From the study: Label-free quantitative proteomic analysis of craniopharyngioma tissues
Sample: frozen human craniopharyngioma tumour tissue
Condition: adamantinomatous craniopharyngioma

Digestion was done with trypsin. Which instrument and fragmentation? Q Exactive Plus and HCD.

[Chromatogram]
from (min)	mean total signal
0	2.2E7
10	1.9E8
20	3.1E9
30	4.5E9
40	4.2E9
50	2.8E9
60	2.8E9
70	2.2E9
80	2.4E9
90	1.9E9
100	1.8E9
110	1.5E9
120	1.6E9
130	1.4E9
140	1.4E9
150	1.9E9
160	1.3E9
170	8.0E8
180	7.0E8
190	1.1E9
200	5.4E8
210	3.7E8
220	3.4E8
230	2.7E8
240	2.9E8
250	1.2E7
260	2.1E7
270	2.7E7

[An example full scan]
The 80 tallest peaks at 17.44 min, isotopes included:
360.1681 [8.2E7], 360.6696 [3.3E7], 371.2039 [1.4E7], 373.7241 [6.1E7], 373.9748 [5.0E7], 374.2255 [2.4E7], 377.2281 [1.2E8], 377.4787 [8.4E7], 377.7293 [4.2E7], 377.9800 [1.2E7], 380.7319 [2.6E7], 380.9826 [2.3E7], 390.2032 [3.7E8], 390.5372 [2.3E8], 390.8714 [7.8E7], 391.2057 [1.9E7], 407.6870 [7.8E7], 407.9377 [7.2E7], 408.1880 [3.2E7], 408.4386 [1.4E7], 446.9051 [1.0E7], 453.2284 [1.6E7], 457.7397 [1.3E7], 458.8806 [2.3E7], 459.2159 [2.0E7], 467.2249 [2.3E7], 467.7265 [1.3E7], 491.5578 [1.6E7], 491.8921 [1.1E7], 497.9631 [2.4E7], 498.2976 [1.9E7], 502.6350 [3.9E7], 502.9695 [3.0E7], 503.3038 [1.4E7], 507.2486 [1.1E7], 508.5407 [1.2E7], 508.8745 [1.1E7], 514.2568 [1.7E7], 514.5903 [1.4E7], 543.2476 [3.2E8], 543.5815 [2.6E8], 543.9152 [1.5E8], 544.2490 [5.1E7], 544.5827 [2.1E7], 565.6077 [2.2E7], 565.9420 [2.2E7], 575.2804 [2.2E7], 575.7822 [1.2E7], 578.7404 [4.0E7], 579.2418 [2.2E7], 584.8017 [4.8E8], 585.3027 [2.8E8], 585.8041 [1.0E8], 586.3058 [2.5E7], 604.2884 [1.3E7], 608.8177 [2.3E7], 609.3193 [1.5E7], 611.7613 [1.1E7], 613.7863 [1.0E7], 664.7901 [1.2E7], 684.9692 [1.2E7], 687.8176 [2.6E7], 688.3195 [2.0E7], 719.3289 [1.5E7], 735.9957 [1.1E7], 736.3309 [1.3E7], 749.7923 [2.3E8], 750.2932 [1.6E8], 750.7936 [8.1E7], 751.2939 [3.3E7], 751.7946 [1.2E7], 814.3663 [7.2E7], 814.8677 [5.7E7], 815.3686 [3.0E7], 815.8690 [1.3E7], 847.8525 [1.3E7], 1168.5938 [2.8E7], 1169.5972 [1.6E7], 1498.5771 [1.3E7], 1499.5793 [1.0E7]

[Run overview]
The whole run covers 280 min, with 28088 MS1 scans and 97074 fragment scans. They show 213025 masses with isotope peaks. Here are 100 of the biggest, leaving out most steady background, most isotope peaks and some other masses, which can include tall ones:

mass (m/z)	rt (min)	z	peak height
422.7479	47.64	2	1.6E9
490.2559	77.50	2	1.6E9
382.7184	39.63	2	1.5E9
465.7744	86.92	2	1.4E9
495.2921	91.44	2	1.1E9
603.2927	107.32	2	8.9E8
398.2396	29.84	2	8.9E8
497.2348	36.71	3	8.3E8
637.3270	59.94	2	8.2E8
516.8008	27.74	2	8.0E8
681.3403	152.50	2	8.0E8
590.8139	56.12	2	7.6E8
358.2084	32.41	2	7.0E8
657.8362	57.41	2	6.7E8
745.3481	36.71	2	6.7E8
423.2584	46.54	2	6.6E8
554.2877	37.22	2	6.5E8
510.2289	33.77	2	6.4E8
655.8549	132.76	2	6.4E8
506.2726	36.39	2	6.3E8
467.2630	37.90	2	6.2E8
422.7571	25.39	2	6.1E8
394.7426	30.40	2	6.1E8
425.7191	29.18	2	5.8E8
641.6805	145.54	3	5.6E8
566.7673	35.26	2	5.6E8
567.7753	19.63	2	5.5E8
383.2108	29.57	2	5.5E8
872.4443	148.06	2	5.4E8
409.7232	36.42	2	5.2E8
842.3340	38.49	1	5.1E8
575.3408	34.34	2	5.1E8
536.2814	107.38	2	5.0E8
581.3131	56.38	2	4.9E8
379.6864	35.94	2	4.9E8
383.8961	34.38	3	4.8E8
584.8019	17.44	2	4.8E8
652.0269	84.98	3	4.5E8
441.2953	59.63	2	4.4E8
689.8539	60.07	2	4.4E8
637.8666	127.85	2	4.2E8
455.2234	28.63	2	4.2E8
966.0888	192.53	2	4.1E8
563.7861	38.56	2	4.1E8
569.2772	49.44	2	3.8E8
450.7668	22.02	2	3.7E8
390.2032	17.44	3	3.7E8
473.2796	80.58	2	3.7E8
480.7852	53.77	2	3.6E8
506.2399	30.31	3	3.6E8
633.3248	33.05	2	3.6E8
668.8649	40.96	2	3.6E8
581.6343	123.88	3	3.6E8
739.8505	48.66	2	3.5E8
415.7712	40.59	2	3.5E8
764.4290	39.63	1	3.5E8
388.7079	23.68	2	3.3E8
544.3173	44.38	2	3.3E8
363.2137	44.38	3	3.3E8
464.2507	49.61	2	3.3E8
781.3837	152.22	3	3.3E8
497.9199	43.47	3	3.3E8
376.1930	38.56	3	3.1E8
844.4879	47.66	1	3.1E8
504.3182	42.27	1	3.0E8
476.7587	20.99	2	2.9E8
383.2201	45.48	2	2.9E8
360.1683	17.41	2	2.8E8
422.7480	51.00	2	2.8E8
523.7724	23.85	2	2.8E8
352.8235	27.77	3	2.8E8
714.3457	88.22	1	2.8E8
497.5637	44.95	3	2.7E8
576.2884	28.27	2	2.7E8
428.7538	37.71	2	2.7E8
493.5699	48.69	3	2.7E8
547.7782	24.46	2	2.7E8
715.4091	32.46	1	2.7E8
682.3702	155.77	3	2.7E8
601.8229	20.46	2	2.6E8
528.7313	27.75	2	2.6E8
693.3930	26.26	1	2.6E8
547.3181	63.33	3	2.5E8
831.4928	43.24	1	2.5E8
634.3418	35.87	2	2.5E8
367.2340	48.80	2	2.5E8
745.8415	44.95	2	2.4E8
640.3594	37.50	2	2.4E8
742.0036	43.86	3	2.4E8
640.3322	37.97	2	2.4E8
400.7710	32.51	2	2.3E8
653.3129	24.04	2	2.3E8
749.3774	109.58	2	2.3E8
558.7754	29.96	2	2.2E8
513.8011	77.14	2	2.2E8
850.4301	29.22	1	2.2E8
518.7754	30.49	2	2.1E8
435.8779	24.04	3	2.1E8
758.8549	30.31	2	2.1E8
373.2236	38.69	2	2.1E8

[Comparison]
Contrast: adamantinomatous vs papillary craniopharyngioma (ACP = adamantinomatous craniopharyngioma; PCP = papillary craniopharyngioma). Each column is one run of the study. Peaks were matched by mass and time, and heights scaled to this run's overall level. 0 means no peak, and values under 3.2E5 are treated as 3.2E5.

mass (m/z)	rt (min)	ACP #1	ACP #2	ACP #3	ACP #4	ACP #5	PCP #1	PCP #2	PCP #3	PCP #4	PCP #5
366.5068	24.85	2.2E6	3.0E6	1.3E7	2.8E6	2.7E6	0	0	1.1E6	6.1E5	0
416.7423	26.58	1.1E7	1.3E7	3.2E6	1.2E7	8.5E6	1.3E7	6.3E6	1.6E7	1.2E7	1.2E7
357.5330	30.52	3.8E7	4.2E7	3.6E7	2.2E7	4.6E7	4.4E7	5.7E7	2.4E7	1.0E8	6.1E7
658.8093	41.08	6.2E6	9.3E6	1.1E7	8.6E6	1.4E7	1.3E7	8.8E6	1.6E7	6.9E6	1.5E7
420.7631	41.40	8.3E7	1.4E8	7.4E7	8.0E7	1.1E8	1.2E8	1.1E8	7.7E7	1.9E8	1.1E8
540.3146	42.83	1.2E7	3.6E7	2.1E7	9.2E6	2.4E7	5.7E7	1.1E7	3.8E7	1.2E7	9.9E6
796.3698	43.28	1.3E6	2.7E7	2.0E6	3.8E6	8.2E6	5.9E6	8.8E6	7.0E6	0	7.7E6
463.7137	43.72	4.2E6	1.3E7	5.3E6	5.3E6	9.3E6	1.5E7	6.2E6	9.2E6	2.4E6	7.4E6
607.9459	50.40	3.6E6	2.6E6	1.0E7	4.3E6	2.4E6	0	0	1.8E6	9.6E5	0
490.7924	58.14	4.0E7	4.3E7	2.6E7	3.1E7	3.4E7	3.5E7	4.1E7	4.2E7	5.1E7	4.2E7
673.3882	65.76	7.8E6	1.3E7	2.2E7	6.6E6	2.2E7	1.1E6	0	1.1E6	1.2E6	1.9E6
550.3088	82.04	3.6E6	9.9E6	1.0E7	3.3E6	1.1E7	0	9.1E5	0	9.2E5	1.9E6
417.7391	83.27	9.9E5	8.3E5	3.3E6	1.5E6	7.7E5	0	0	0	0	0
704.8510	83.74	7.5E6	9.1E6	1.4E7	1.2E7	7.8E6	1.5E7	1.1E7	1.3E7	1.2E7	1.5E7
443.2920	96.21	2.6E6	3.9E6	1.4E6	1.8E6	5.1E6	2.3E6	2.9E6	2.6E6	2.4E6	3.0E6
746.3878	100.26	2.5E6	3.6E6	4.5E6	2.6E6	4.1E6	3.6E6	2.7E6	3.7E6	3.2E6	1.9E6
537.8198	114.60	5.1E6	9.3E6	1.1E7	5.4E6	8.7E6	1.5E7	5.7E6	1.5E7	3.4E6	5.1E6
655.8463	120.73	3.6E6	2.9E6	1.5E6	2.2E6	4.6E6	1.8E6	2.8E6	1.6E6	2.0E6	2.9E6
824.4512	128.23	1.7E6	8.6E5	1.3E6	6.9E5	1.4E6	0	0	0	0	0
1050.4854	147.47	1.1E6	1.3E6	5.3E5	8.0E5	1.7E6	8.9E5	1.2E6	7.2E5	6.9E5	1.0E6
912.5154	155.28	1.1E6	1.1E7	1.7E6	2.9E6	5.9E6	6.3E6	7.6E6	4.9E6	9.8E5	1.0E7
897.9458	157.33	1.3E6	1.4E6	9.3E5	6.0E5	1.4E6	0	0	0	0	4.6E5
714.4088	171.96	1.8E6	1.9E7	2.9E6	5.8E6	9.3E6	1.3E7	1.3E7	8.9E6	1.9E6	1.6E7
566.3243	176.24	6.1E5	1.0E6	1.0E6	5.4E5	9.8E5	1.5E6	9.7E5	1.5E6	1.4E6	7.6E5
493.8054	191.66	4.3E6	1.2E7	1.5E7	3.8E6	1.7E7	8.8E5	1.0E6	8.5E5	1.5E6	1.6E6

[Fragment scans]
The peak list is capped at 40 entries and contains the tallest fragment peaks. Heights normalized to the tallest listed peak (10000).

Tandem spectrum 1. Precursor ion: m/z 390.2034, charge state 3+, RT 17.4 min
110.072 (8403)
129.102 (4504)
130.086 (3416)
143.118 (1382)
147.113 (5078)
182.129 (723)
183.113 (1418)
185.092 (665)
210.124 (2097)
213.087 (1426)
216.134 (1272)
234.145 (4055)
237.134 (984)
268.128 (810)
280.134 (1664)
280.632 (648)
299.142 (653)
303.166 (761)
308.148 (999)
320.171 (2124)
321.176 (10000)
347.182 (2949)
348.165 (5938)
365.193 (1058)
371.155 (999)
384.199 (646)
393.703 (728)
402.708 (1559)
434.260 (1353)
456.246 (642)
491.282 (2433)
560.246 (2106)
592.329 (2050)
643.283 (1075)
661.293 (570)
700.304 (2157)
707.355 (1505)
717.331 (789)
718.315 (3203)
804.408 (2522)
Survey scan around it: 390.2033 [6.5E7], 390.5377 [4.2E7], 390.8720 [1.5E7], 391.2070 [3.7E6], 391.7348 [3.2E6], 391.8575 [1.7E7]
Peak annotations:
147.11 → y(1)
234.15 → y(2)
321.18 → y(3)
434.26 → y(4)
491.28 → y(5)
592.33 → y(6)
707.36 → y(7)
804.41 → y(8)
402.71 → y(8)^2
365.19 → b(3)
129.10 → y(1)-18
130.09 → y(1)-17
216.13 → y(2)-18
303.17 → y(3)-18
393.70 → y(8)-18^2
210.12 → b(2)-18
347.18 → b(3)-18
348.17 → b(3)-17
560.25 → b(5)-17
280.13 → b(5)-18^2
661.29 → b(6)-17
717.33 → b(7)-18
718.32 → b(7)-17
384.20 → precursor-18^3
185.09 → int. PD-28
213.09 → int. PD
237.13 → int. VH
371.16 → int. PDTG
110.07 → immonium H
Call: QVHPDTGISSK - 0.99
From: Histone H2B type 1-J (H2BC11, P06899) (or a close relative)

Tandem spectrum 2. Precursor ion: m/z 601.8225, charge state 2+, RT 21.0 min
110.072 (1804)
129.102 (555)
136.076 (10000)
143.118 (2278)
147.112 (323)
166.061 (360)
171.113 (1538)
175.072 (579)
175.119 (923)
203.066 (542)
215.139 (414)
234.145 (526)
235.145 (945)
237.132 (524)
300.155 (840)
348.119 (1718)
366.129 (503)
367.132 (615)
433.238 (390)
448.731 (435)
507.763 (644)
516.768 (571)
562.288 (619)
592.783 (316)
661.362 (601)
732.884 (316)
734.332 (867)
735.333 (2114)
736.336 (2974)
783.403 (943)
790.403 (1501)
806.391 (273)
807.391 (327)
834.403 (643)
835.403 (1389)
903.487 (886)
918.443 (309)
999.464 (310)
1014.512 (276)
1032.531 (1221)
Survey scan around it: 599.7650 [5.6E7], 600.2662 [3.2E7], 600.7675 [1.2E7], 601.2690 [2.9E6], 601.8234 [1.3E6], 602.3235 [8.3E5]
Peak annotations:
175.12 → y(1)
661.36 → y(5)
790.40 → y(6)
903.49 → y(7)
1032.53 → y(8)
516.77 → y(8)^2
171.11 → b(2)
300.16 → b(3)
1014.51 → y(8)-18
507.76 → y(8)-18^2
143.12 → a(2)
Call: AVEIEEQTKR - 0.99
From: Prolactin (PRL, P01236)

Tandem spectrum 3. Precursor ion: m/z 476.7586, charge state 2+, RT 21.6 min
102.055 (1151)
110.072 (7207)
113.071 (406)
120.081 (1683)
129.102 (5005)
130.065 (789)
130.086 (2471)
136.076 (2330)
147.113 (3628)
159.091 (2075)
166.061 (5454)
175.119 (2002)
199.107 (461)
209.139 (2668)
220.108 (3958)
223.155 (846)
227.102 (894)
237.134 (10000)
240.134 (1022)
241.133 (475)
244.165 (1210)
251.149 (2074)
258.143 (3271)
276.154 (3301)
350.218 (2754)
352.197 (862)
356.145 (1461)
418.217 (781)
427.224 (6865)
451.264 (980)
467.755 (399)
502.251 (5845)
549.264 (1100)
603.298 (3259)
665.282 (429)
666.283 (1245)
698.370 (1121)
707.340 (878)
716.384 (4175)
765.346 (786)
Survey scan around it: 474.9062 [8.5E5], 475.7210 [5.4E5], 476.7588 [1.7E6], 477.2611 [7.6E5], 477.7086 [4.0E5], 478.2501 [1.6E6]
Peak annotations:
147.11 → y(1)
276.15 → y(2)
502.25 → y(4)
603.30 → y(5)
716.38 → y(6)
427.22 → y(7)^2
237.13 → b(2)
350.22 → b(3)
451.26 → b(4)
129.10 → y(1)-18
130.09 → y(1)-17
258.14 → y(2)-18
698.37 → y(6)-18
418.22 → y(7)-18^2
209.14 → a(2)
467.76 → precursor-18^2
199.11 → int. TP
223.16 → int. HL-28
227.10 → int. PE
251.15 → int. HL
352.20 → int. HLT
356.15 → int. PEE
102.06 → immonium E
110.07 → immonium H
Call: VHLTPEEK - 0.99
From: Hemoglobin subunit beta (HBB, P68871) (or a close relative)

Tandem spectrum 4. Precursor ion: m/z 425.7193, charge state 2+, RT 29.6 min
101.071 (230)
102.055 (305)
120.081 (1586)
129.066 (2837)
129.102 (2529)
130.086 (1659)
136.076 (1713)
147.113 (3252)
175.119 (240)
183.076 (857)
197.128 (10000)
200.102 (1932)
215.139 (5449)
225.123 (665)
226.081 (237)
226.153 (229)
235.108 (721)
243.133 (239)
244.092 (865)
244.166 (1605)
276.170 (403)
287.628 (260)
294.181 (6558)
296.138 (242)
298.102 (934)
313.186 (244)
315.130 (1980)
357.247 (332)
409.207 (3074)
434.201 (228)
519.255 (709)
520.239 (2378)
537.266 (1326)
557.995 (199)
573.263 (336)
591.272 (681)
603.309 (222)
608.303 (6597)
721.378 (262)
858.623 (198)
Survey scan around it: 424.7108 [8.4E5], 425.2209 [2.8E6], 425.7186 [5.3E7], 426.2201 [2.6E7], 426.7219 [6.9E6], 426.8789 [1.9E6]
Peak annotations:
147.11 → y(1)
294.18 → y(2)
409.21 → y(3)
537.27 → y(4)
608.30 → y(5)
243.13 → b(2)
129.10 → y(1)-18
130.09 → y(1)-17
276.17 → y(2)-18
519.26 → y(4)-18
520.24 → y(4)-17
591.27 → y(5)-17
296.14 → y(5)-17^2
225.12 → b(2)-18
102.06 → a(1)
215.14 → a(2)
200.10 → int. AQ
244.09 → int. QD
313.19 → int. IAQ
315.13 → int. AQD
101.07 → immonium Q
120.08 → immonium F
Call: EIAQDFK - 0.99
From: Histone H3.3 (H3-3A, P84243) (or a close relative)

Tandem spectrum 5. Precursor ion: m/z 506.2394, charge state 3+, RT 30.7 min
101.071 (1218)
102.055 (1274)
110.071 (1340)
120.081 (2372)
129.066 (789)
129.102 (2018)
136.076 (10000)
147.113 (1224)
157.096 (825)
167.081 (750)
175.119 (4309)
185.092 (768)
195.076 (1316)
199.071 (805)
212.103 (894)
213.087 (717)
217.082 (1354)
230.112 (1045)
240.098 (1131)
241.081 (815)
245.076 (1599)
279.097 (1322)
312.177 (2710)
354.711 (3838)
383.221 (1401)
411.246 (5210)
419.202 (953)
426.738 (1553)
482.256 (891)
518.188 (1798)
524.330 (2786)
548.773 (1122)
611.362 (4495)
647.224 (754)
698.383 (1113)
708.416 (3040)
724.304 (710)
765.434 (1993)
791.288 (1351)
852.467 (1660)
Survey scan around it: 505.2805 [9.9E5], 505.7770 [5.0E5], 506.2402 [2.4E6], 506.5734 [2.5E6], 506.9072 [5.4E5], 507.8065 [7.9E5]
Peak annotations:
175.12 → y(1)
312.18 → y(2)
411.25 → y(3)
524.33 → y(4)
611.36 → y(5)
708.42 → y(6)
354.71 → y(6)^2
765.43 → y(7)
383.22 → y(7)^2
852.47 → y(8)
426.74 → y(8)^2
548.77 → y(10)^2
482.26 → y(9)-18^2
240.10 → b(2)-18
241.08 → b(2)-17
518.19 → b(4)-18
647.22 → b(5)-18
791.29 → b(7)-18
101.07 → a(1)
230.11 → a(2)
157.10 → int. PS-28
167.08 → int. PS-18
185.09 → int. PS
199.07 → int. ES-18
217.08 → int. ES
245.08 → int. DE
279.10 → int. YD
102.06 → immonium E
110.07 → immonium H
136.08 → immonium Y
Call: QEYDESGPSIVHR - 0.99
From: Actin, cytoplasmic 1 (ACTB, P60709) (or a close relative)

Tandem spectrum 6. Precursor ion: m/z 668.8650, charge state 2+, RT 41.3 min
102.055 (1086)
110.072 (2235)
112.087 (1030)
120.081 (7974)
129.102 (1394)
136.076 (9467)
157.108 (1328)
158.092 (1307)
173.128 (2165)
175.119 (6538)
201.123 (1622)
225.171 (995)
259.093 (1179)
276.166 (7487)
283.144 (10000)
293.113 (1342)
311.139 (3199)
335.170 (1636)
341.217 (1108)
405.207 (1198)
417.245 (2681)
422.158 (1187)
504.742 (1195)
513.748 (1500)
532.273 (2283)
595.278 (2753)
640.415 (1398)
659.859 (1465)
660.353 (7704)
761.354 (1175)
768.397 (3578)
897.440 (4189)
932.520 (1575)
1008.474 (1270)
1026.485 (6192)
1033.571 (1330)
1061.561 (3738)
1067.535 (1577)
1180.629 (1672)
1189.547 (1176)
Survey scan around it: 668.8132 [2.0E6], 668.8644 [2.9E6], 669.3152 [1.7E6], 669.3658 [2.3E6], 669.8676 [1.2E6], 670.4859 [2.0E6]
Peak annotations:
175.12 → y(1)
276.17 → y(2)
405.21 → y(3)
1067.54 → y(9)
1180.63 → y(10)
640.42 → b(6)
932.52 → b(8)
1061.56 → b(9)
157.11 → y(1)-18
158.09 → y(1)-17
1033.57 → a(9)
659.86 → precursor-18^2
660.35 → precursor-17^2
422.16 → int. YEE
102.06 → immonium E
112.09 → immonium R-17
136.08 → immonium Y
Call: RISGLIYEETR - 0.99
From: Histone H4 (H4C1, P62805)
Another precursor seems to contribute: FYEEVHDLER/2 at m/z 668.81, with b(2) 311.14, y(3) 417.25, y(4) 532.27, y(6) 768.40, y(7) 897.44, y(8) 1026.49, y(9) 1189.55

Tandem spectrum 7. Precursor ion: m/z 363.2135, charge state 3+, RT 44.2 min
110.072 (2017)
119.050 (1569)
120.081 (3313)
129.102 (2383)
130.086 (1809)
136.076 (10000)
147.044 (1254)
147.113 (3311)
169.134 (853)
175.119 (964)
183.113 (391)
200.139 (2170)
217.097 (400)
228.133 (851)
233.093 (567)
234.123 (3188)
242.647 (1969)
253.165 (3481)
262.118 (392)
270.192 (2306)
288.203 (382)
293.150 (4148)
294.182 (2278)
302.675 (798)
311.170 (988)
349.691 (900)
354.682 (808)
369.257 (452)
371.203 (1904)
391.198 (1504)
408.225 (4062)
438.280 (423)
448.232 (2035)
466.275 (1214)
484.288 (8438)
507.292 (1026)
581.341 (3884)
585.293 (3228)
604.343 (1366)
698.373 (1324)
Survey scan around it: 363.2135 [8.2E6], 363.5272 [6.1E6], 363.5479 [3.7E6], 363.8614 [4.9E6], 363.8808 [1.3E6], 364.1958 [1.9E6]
Peak annotations:
147.11 → y(1)
294.18 → y(2)
408.23 → y(3)
507.29 → y(4)
604.34 → y(5)
302.68 → y(5)^2
270.19 → b(2)
369.26 → b(3)
484.29 → b(4)
242.65 → b(4)^2
581.34 → b(5)
129.10 → y(1)-18
130.09 → y(1)-17
391.20 → y(3)-17
253.17 → b(2)-17
466.28 → b(4)-18
234.12 → int. NF-28
262.12 → int. NF
311.17 → int. PVN
371.20 → int. RVD
120.08 → immonium F
Call: LRVDPVNFK - 0.99
From: Hemoglobin subunit alpha (HBA1, P69905) (or a close relative)

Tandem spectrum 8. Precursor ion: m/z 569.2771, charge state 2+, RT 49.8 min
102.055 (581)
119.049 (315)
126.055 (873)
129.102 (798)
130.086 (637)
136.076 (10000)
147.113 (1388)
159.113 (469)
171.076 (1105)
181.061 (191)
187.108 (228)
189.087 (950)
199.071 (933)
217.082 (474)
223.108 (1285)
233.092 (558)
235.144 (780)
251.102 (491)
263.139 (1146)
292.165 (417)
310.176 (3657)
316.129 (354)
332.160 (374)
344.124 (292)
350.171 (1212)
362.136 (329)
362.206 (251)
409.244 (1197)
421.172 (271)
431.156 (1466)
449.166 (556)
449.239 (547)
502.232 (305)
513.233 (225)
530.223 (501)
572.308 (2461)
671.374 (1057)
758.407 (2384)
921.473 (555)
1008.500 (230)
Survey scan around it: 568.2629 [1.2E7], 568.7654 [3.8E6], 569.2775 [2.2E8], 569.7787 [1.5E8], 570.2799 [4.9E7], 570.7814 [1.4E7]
Peak annotations:
147.11 → y(1)
310.18 → y(2)
409.24 → y(3)
572.31 → y(4)
671.37 → y(5)
758.41 → y(6)
921.47 → y(7)
1008.50 → y(8)
217.08 → b(2)
129.10 → y(1)-18
130.09 → y(1)-17
292.17 → y(2)-18
199.07 → b(2)-18
362.14 → b(3)-18
449.17 → b(4)-18
102.06 → a(1)
189.09 → a(2)
159.11 → int. SV-28
187.11 → int. SV
223.11 → int. SY-28
233.09 → int. SY-18
235.14 → int. VY-28
251.10 → int. SY
263.14 → int. VY
332.16 → int. YSV-18
350.17 → int. YSV
362.21 → int. VYV
449.24 → int. SVYV
513.23 → int. YSVY
136.08 → immonium Y
Call: ESYSVYVYK - 0.99
From: Histone H2B type 1-K (H2BC12, O60814) (or a close relative)

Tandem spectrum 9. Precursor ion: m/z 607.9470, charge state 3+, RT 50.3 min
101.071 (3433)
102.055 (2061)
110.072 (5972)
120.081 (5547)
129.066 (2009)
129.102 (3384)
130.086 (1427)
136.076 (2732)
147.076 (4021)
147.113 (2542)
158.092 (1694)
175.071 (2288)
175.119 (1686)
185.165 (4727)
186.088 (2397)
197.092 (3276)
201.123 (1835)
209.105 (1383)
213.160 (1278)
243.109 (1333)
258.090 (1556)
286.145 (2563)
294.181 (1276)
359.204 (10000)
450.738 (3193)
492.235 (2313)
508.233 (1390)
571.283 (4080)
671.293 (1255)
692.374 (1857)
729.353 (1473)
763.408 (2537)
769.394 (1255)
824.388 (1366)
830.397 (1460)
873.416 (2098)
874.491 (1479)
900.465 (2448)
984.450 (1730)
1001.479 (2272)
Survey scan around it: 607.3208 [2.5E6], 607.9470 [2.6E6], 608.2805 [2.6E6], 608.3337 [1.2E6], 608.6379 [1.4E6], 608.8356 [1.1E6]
Peak annotations:
175.12 → y(1)
359.20 → y(3)
571.28 → y(5)
286.15 → y(5)^2
729.35 → y(7)
830.40 → y(8)
824.39 → y(14)^2
175.07 → b(2)
158.09 → y(1)-17
147.08 → a(2)
258.09 → int. PC(cam)
508.23 → int. PC(cam)IH
671.29 → int. PC(cam)IHY
110.07 → immonium H
120.08 → immonium F
136.08 → immonium Y
Call: SSPC(cam)IHYFTGTPDPSR - 0.90
From: Secernin-1 (SCRN1, Q12765)

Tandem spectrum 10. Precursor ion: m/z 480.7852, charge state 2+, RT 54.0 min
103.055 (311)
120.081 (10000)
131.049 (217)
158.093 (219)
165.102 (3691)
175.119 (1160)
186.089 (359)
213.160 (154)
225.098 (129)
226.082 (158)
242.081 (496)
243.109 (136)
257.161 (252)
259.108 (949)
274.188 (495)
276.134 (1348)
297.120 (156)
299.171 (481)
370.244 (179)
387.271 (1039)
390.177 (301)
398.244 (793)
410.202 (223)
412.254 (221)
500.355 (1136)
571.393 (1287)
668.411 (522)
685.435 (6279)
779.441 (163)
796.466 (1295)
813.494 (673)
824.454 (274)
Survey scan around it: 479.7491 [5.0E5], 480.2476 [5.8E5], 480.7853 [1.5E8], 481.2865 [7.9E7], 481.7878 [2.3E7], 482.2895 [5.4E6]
Peak annotations:
175.12 → y(1)
274.19 → y(2)
387.27 → y(3)
500.36 → y(4)
571.39 → y(5)
685.44 → y(6)
813.49 → y(7)
276.13 → b(2)
390.18 → b(3)
158.09 → y(1)-17
257.16 → y(2)-17
370.24 → y(3)-17
668.41 → y(6)-17
796.47 → y(7)-17
259.11 → b(2)-17
186.09 → int. NA
213.16 → int. LV
243.11 → int. QN
299.17 → int. NAL
412.25 → int. NALL
120.08 → immonium F
Call: FQNALLVR - 0.65 / FQNALIVR - 0.35
From: Albumin (ALB, P02768)

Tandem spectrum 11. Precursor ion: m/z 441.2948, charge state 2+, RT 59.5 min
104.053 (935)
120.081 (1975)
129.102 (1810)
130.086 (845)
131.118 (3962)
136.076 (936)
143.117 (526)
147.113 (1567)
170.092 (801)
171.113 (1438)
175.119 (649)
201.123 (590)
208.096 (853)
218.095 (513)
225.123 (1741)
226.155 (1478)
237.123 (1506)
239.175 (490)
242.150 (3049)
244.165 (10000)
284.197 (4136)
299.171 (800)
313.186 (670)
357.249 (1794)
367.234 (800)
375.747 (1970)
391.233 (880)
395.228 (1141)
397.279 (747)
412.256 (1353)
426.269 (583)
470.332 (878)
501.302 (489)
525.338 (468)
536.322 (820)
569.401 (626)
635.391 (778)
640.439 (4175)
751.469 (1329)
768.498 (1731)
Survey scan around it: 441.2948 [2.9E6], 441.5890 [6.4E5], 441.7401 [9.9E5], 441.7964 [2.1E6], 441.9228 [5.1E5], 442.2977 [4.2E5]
Peak annotations:
147.11 → y(1)
244.17 → y(2)
357.25 → y(3)
470.33 → y(4)
569.40 → y(5)
640.44 → y(6)
768.50 → y(7)
242.15 → b(2)
313.19 → b(3)
412.26 → b(4)
525.34 → b(5)
129.10 → y(1)-18
130.09 → y(1)-17
226.16 → y(2)-18
751.47 → y(7)-17
225.12 → b(2)-17
395.23 → b(4)-17
143.12 → int. AV-28
171.11 → int. AV
284.20 → int. AVL
299.17 → int. QAV
397.28 → int. AVLL
Call: IQAVLLPK - 0.99
From: Histone H2AX (H2AX, P16104) (or a close relative)

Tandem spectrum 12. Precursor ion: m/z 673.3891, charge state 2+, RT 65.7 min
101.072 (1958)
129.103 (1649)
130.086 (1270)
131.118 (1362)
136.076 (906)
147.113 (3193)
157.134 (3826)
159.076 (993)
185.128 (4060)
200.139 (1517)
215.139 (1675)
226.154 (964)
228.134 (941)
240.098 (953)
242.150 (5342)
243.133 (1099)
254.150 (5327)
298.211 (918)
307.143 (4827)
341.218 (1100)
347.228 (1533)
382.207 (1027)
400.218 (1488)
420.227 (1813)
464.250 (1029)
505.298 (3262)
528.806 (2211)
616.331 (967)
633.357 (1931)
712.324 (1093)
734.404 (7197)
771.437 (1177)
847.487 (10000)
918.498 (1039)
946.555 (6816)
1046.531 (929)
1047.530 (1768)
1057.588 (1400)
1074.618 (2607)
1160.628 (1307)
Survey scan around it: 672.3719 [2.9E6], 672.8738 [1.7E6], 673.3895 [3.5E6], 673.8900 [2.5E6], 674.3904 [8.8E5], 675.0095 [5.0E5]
Peak annotations:
147.11 → y(1)
347.23 → y(3)
505.30 → y(5)
633.36 → y(6)
734.40 → y(7)
847.49 → y(8)
946.56 → y(9)
1074.62 → y(10)
159.08 → b(2)
400.22 → b(4)
129.10 → y(1)-18
130.09 → y(1)-17
616.33 → y(6)-17
1057.59 → y(10)-17
528.81 → y(10)-18^2
254.15 → b(3)-18
382.21 → b(4)-18
200.14 → int. QV-28
215.14 → int. TI
228.13 → int. QV
242.15 → int. IQ
341.22 → int. IQV
101.07 → immonium Q
Call: GTIQVITQGTSLK - 0.99
From: D-3-phosphoglycerate dehydrogenase (PHGDH, O43175)

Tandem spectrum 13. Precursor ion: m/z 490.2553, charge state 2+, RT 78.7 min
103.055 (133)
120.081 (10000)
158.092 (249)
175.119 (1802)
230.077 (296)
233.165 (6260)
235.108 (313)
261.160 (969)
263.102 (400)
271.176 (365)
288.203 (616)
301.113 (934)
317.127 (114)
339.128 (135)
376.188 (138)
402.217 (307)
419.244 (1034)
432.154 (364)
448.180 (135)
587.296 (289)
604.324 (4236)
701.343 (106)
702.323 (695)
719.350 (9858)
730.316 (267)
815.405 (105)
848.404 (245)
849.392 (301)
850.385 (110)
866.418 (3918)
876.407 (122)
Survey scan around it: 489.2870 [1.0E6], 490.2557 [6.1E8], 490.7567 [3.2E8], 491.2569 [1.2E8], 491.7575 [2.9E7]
Peak annotations:
175.12 → y(1)
288.20 → y(2)
419.24 → y(3)
604.32 → y(5)
719.35 → y(6)
866.42 → y(7)
261.16 → b(2)
376.19 → b(3)
158.09 → y(1)-17
271.18 → y(2)-17
402.22 → y(3)-17
587.30 → y(5)-17
701.34 → y(6)-18
702.32 → y(6)-17
848.40 → y(7)-18
849.39 → y(7)-17
233.17 → a(2)
230.08 → int. DN
235.11 → int. FD-28
263.10 → int. FD
301.11 → int. DNA
317.13 → int. NAM
432.15 → int. DNAM
448.18 → int. FDNA
120.08 → immonium F
Call: LFDNAMLR - 0.99
From: Somatotropin (GH1, P01241) (or a close relative)

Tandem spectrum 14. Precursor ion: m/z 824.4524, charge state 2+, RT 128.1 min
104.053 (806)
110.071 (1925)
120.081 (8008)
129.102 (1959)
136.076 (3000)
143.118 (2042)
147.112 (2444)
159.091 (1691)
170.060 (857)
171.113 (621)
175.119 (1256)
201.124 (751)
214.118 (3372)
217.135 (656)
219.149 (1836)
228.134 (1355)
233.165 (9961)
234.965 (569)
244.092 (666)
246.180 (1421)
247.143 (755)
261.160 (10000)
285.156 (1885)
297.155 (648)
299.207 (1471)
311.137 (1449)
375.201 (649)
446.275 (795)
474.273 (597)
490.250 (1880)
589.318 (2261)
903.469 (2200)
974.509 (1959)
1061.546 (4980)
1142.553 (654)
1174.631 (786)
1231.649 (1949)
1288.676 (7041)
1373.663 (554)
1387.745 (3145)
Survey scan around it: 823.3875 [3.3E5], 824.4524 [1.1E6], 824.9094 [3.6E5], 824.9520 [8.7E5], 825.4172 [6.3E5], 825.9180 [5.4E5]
Peak annotations:
147.11 → y(1)
246.18 → y(2)
490.25 → y(4)
589.32 → y(5)
903.47 → y(8)
974.51 → y(9)
1061.55 → y(10)
1174.63 → y(11)
1231.65 → y(12)
1288.68 → y(13)
1387.75 → y(14)
261.16 → b(2)
474.27 → b(5)
129.10 → y(1)-18
233.17 → a(2)
446.28 → a(5)
143.12 → int. GL-28
171.11 → int. GL
201.12 → int. LS
214.12 → int. VGG
219.15 → int. FV-28
228.13 → int. GGL
247.14 → int. FV
120.08 → immonium F
Call: IFVGGLSANTVVEDVK - 0.99
From: RNA-binding protein Musashi homolog 2 (MSI2, Q96DH6)

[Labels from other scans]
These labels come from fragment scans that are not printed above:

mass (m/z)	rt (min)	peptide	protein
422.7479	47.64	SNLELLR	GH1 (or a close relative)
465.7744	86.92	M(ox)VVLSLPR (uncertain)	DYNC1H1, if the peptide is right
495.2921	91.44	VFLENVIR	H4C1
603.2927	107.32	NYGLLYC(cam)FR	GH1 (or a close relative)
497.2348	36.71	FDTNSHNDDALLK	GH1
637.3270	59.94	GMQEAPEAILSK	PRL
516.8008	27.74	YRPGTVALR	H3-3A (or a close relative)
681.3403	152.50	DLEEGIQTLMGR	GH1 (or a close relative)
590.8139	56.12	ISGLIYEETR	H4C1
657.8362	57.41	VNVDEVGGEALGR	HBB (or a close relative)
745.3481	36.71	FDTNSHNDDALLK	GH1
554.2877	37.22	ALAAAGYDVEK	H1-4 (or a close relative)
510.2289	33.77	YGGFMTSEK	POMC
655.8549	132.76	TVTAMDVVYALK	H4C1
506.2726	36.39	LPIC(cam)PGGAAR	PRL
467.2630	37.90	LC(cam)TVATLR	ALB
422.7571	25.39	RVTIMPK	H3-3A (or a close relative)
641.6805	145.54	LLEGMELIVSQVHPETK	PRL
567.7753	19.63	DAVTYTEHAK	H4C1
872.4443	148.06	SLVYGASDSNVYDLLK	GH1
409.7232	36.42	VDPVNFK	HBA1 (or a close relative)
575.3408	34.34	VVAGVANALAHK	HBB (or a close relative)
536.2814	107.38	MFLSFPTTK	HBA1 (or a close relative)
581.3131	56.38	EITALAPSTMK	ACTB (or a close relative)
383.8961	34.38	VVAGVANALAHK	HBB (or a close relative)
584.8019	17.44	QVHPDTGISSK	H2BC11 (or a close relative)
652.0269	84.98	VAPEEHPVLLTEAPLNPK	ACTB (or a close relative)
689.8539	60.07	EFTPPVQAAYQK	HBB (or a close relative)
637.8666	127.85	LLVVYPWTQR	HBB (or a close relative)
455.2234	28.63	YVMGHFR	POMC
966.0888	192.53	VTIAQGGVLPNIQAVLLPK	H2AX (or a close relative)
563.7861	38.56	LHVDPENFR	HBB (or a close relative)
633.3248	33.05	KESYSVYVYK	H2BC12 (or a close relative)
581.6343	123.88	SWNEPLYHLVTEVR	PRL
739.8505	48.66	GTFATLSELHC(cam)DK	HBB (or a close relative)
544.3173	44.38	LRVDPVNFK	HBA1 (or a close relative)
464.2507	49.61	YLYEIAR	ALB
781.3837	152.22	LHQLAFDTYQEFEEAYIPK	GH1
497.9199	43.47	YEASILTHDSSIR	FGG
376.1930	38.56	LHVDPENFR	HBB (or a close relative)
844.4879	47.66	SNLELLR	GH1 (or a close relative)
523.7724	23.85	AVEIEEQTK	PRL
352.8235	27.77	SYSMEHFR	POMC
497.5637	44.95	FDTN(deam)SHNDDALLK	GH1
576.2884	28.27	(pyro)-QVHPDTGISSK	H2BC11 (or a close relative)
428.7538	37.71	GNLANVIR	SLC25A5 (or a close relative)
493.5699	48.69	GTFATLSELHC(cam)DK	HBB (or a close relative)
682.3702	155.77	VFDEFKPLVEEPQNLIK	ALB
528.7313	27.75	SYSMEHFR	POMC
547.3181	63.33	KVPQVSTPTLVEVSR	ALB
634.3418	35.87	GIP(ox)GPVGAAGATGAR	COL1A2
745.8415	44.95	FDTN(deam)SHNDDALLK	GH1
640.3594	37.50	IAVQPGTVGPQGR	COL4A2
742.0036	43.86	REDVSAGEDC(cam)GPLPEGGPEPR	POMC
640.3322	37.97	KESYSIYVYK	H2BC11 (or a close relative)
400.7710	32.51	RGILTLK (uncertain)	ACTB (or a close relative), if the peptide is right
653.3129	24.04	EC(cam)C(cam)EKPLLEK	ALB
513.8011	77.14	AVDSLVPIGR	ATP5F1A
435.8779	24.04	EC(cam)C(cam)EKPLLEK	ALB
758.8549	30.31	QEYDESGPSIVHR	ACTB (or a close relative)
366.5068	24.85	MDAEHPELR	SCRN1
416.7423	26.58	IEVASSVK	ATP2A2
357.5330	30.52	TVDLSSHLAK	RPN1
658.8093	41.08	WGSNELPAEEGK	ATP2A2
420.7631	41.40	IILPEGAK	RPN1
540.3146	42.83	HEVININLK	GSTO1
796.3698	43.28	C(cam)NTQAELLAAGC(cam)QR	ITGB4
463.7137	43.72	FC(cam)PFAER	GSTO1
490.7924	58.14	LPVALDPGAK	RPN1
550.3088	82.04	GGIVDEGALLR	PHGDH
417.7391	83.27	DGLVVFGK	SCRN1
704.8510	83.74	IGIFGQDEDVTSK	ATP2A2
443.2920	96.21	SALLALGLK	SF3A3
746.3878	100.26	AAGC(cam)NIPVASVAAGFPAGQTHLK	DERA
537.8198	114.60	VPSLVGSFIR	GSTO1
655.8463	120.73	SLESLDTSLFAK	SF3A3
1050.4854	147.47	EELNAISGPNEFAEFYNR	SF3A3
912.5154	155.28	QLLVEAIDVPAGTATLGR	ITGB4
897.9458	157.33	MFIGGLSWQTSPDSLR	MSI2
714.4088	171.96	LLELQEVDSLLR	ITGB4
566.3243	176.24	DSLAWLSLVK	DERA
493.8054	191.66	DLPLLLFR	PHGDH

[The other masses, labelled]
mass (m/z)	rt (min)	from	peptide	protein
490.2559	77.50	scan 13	LFDNAMLR	GH1 (or a close relative)
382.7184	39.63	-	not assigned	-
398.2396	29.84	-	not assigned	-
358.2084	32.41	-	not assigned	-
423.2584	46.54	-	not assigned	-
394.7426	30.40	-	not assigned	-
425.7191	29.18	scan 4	EIAQDFK	H3-3A (or a close relative)
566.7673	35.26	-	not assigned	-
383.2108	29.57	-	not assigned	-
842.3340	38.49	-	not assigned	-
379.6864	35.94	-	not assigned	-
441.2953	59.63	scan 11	IQAVLLPK	H2AX (or a close relative)
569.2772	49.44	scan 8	ESYSVYVYK	H2BC12 (or a close relative)
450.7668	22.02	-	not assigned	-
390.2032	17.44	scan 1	QVHPDTGISSK	H2BC11 (or a close relative)
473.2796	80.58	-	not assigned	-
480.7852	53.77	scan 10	FQNALLVR (I or L uncertain)	ALB
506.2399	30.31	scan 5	QEYDESGPSIVHR	ACTB (or a close relative)
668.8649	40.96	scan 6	RISGLIYEETR	H4C1
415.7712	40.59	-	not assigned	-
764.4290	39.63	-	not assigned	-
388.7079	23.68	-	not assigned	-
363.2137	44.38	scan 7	LRVDPVNFK	HBA1 (or a close relative)
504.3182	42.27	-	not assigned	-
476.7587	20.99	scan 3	VHLTPEEK	HBB (or a close relative)
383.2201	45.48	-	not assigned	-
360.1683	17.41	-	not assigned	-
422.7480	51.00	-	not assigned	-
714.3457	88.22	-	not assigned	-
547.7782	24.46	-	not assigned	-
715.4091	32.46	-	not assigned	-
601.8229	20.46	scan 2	AVEIEEQTKR	PRL
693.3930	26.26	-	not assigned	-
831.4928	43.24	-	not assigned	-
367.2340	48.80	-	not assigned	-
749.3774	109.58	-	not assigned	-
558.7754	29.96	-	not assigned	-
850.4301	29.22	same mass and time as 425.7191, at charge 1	EIAQDFK	H3-3A (or a close relative)
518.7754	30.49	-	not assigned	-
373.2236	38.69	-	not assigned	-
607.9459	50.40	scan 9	SSPC(cam)IHYFTGTPDPSR	SCRN1
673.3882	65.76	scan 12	GTIQVITQGTSLK	PHGDH
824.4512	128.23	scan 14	IFVGGLSANTVVEDVK	MSI2

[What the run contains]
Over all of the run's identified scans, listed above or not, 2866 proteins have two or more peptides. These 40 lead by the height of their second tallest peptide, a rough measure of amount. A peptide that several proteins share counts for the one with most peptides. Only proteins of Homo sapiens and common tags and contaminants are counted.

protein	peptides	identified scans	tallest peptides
Somatotropin (GH1, P01241)	60	886	1.6E9 1.6E9 8.9E8
Histone H4 (H4C1, P62805)	16	256	1.1E9 9.8E8 7.6E8
Histone H2AX (H2AX, P16104) (or a close relative)	11	53	1.0E9 9.5E8 4.4E8
Histone H3.3 (H3-3A, P84243)	13	41	1.2E9 8.0E8 6.1E8
Histone H1.4 (H1-4, P10412)	5	22	6.9E8 6.5E8 1.6E8
Prolactin (PRL, P01236)	46	353	8.2E8 6.3E8 5.6E8
Hemoglobin subunit beta (HBB, P68871)	20	151	6.7E8 5.6E8 5.1E8
Hemoglobin subunit alpha (HBA1, P69905)	21	207	5.2E8 5.0E8 4.0E8
Histone H2B type 1-J (H2BC11, P06899) (or a close relative)	12	118	1.3E9 4.8E8 2.6E8
Actin, cytoplasmic 1 (ACTB, P60709)	39	401	4.9E8 4.5E8 3.6E8
Pro-opiomelanocortin (POMC, P01189)	32	184	6.4E8 4.2E8 2.8E8
Albumin (ALB, P02768)	64	430	6.2E8 4.0E8 3.6E8
Histone H2B type 1-K (H2BC12, O60814) (or a close relative)	2	11	3.8E8 3.6E8
ATP synthase F(1) complex subunit alpha, mitochondrial (ATP5F1A, P25705)	32	169	2.2E8 2.2E8 1.3E8
Fibrinogen alpha chain (FGA, P02671)	43	173	2.6E8 2.1E8 2.0E8
Fibrinogen beta chain (FGB, P02675)	46	372	2.0E8 2.0E8 1.9E8
ADP/ATP translocase 2 (SLC25A5, P05141)	20	62	2.7E8 1.8E8 1.2E8
Collagen alpha-2(I) chain (COL1A2, P08123)	18	28	2.5E8 1.8E8 1.3E8
Elongation factor 1-alpha 1 (EEF1A1, P68104) (or a close relative)	27	66	2.2E8 1.7E8 1.6E8
Ubiquitin-ribosomal protein eS31 fusion protein (RPS27A, P62979)	8	32	2.8E8 1.7E8 1.2E8
Fibrinogen gamma chain (FGG, P02679)	39	210	3.3E8 1.6E8 1.6E8
Collagen alpha-1(I) chain (COL1A1, P02452)	25	54	1.8E8 1.6E8 8.4E7
Core histone macro-H2A.1 (MACROH2A1, O75367)	20	83	1.6E8 1.5E8 9.9E7
Endoplasmic reticulum chaperone BiP (HSPA5, P11021)	31	137	1.5E8 1.4E8 8.9E7
Collagen alpha-2(VI) chain (COL6A2, P12110)	24	88	1.7E8 1.4E8 1.2E8
Keratin, type II cytoskeletal 8 (KRT8, P05787)	25	75	1.8E8 1.4E8 9.1E7
Collagen alpha-3(VI) chain (COL6A3, P12111)	115	412	1.5E8 1.3E8 1.3E8
Collagen alpha-1(VI) chain (COL6A1, P12109)	37	190	2.0E8 1.3E8 1.2E8
Protein disulfide-isomerase A3 (PDIA3, P30101)	30	105	1.4E8 1.3E8 9.2E7
Annexin A6 (ANXA6, P08133)	48	213	1.2E8 1.2E8 1.1E8
ATP synthase F(1) complex subunit beta, mitochondrial (ATP5F1B, P06576)	29	156	1.3E8 1.2E8 1.0E8
Tubulin alpha-1A chain (TUBA1A, Q71U36) (or a close relative)	29	154	1.5E8 1.2E8 1.0E8
Vimentin (VIM, P08670)	36	152	1.3E8 1.2E8 1.2E8
Immunoglobulin gamma-1 heavy chain (P0DOX5)	22	110	3.0E8 1.2E8 1.1E8
Prelamin-A/C (LMNA, P02545)	44	94	1.2E8 1.2E8 1.0E8
Protein-glutamine gamma-glutamyltransferase 2 (TGM2, P21980)	39	138	1.1E8 1.1E8 9.9E7
Heterogeneous nuclear ribonucleoproteins A2/B1 (HNRNPA2B1, P22626)	21	134	2.0E8 1.1E8 1.1E8
Collagen alpha-2(IV) chain (COL4A2, P08572)	32	109	2.4E8 1.1E8 9.8E7
Glyceraldehyde-3-phosphate dehydrogenase (GAPDH, P04406)	20	77	2.5E8 1.1E8 9.7E7
Carboxypeptidase E (CPE, P16870)	25	101	1.5E8 1.0E8 9.7E7

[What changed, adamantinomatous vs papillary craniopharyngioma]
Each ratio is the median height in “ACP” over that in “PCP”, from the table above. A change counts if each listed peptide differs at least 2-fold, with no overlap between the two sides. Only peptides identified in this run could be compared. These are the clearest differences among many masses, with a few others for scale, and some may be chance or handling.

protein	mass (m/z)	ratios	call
D-3-phosphoglycerate dehydrogenase (PHGDH, O43175)	673.3882, 493.8054, 550.3088	12, 12, 11	up in ACP
Secernin-1 (SCRN1, Q12765)	607.9459, 366.5068, 417.7391	over 11, over 8.8, over 3.1	up in ACP
RNA-binding protein Musashi homolog 2 (MSI2, Q96DH6)	824.4512, 897.9458	over 4.1, over 4.1	up in ACP
Glutathione S-transferase omega-1 (GSTO1, P78417)	540.3146, 537.8198, 463.7137	1.8, 1.53, 0.72	no clear difference
Splicing factor 3A subunit 3 (SF3A3, Q12874)	655.8463, 443.2920, 1050.4854	1.4, 1, 1.2	no clear difference
Deoxyribose-phosphate aldolase (DERA, Q9Y315)	746.3878, 566.3243	1.1, 0.7	no clear difference
Dolichyl-diphosphooligosaccharide--protein glycosyltransferase subunit 1 (RPN1, P04843)	420.7631, 490.7924, 357.5330	0.75, 0.81, 0.667	no clear difference
Sarcoplasmic/endoplasmic reticulum calcium ATPase 2 (ATP2A2, P16615)	416.7423, 704.8510, 658.8093	0.92, 0.7, 0.72	no clear difference
Integrin beta-4 (ITGB4, P16144)	714.4088, 796.3698, 912.5154	0.45, 0.54, 0.46	no clear difference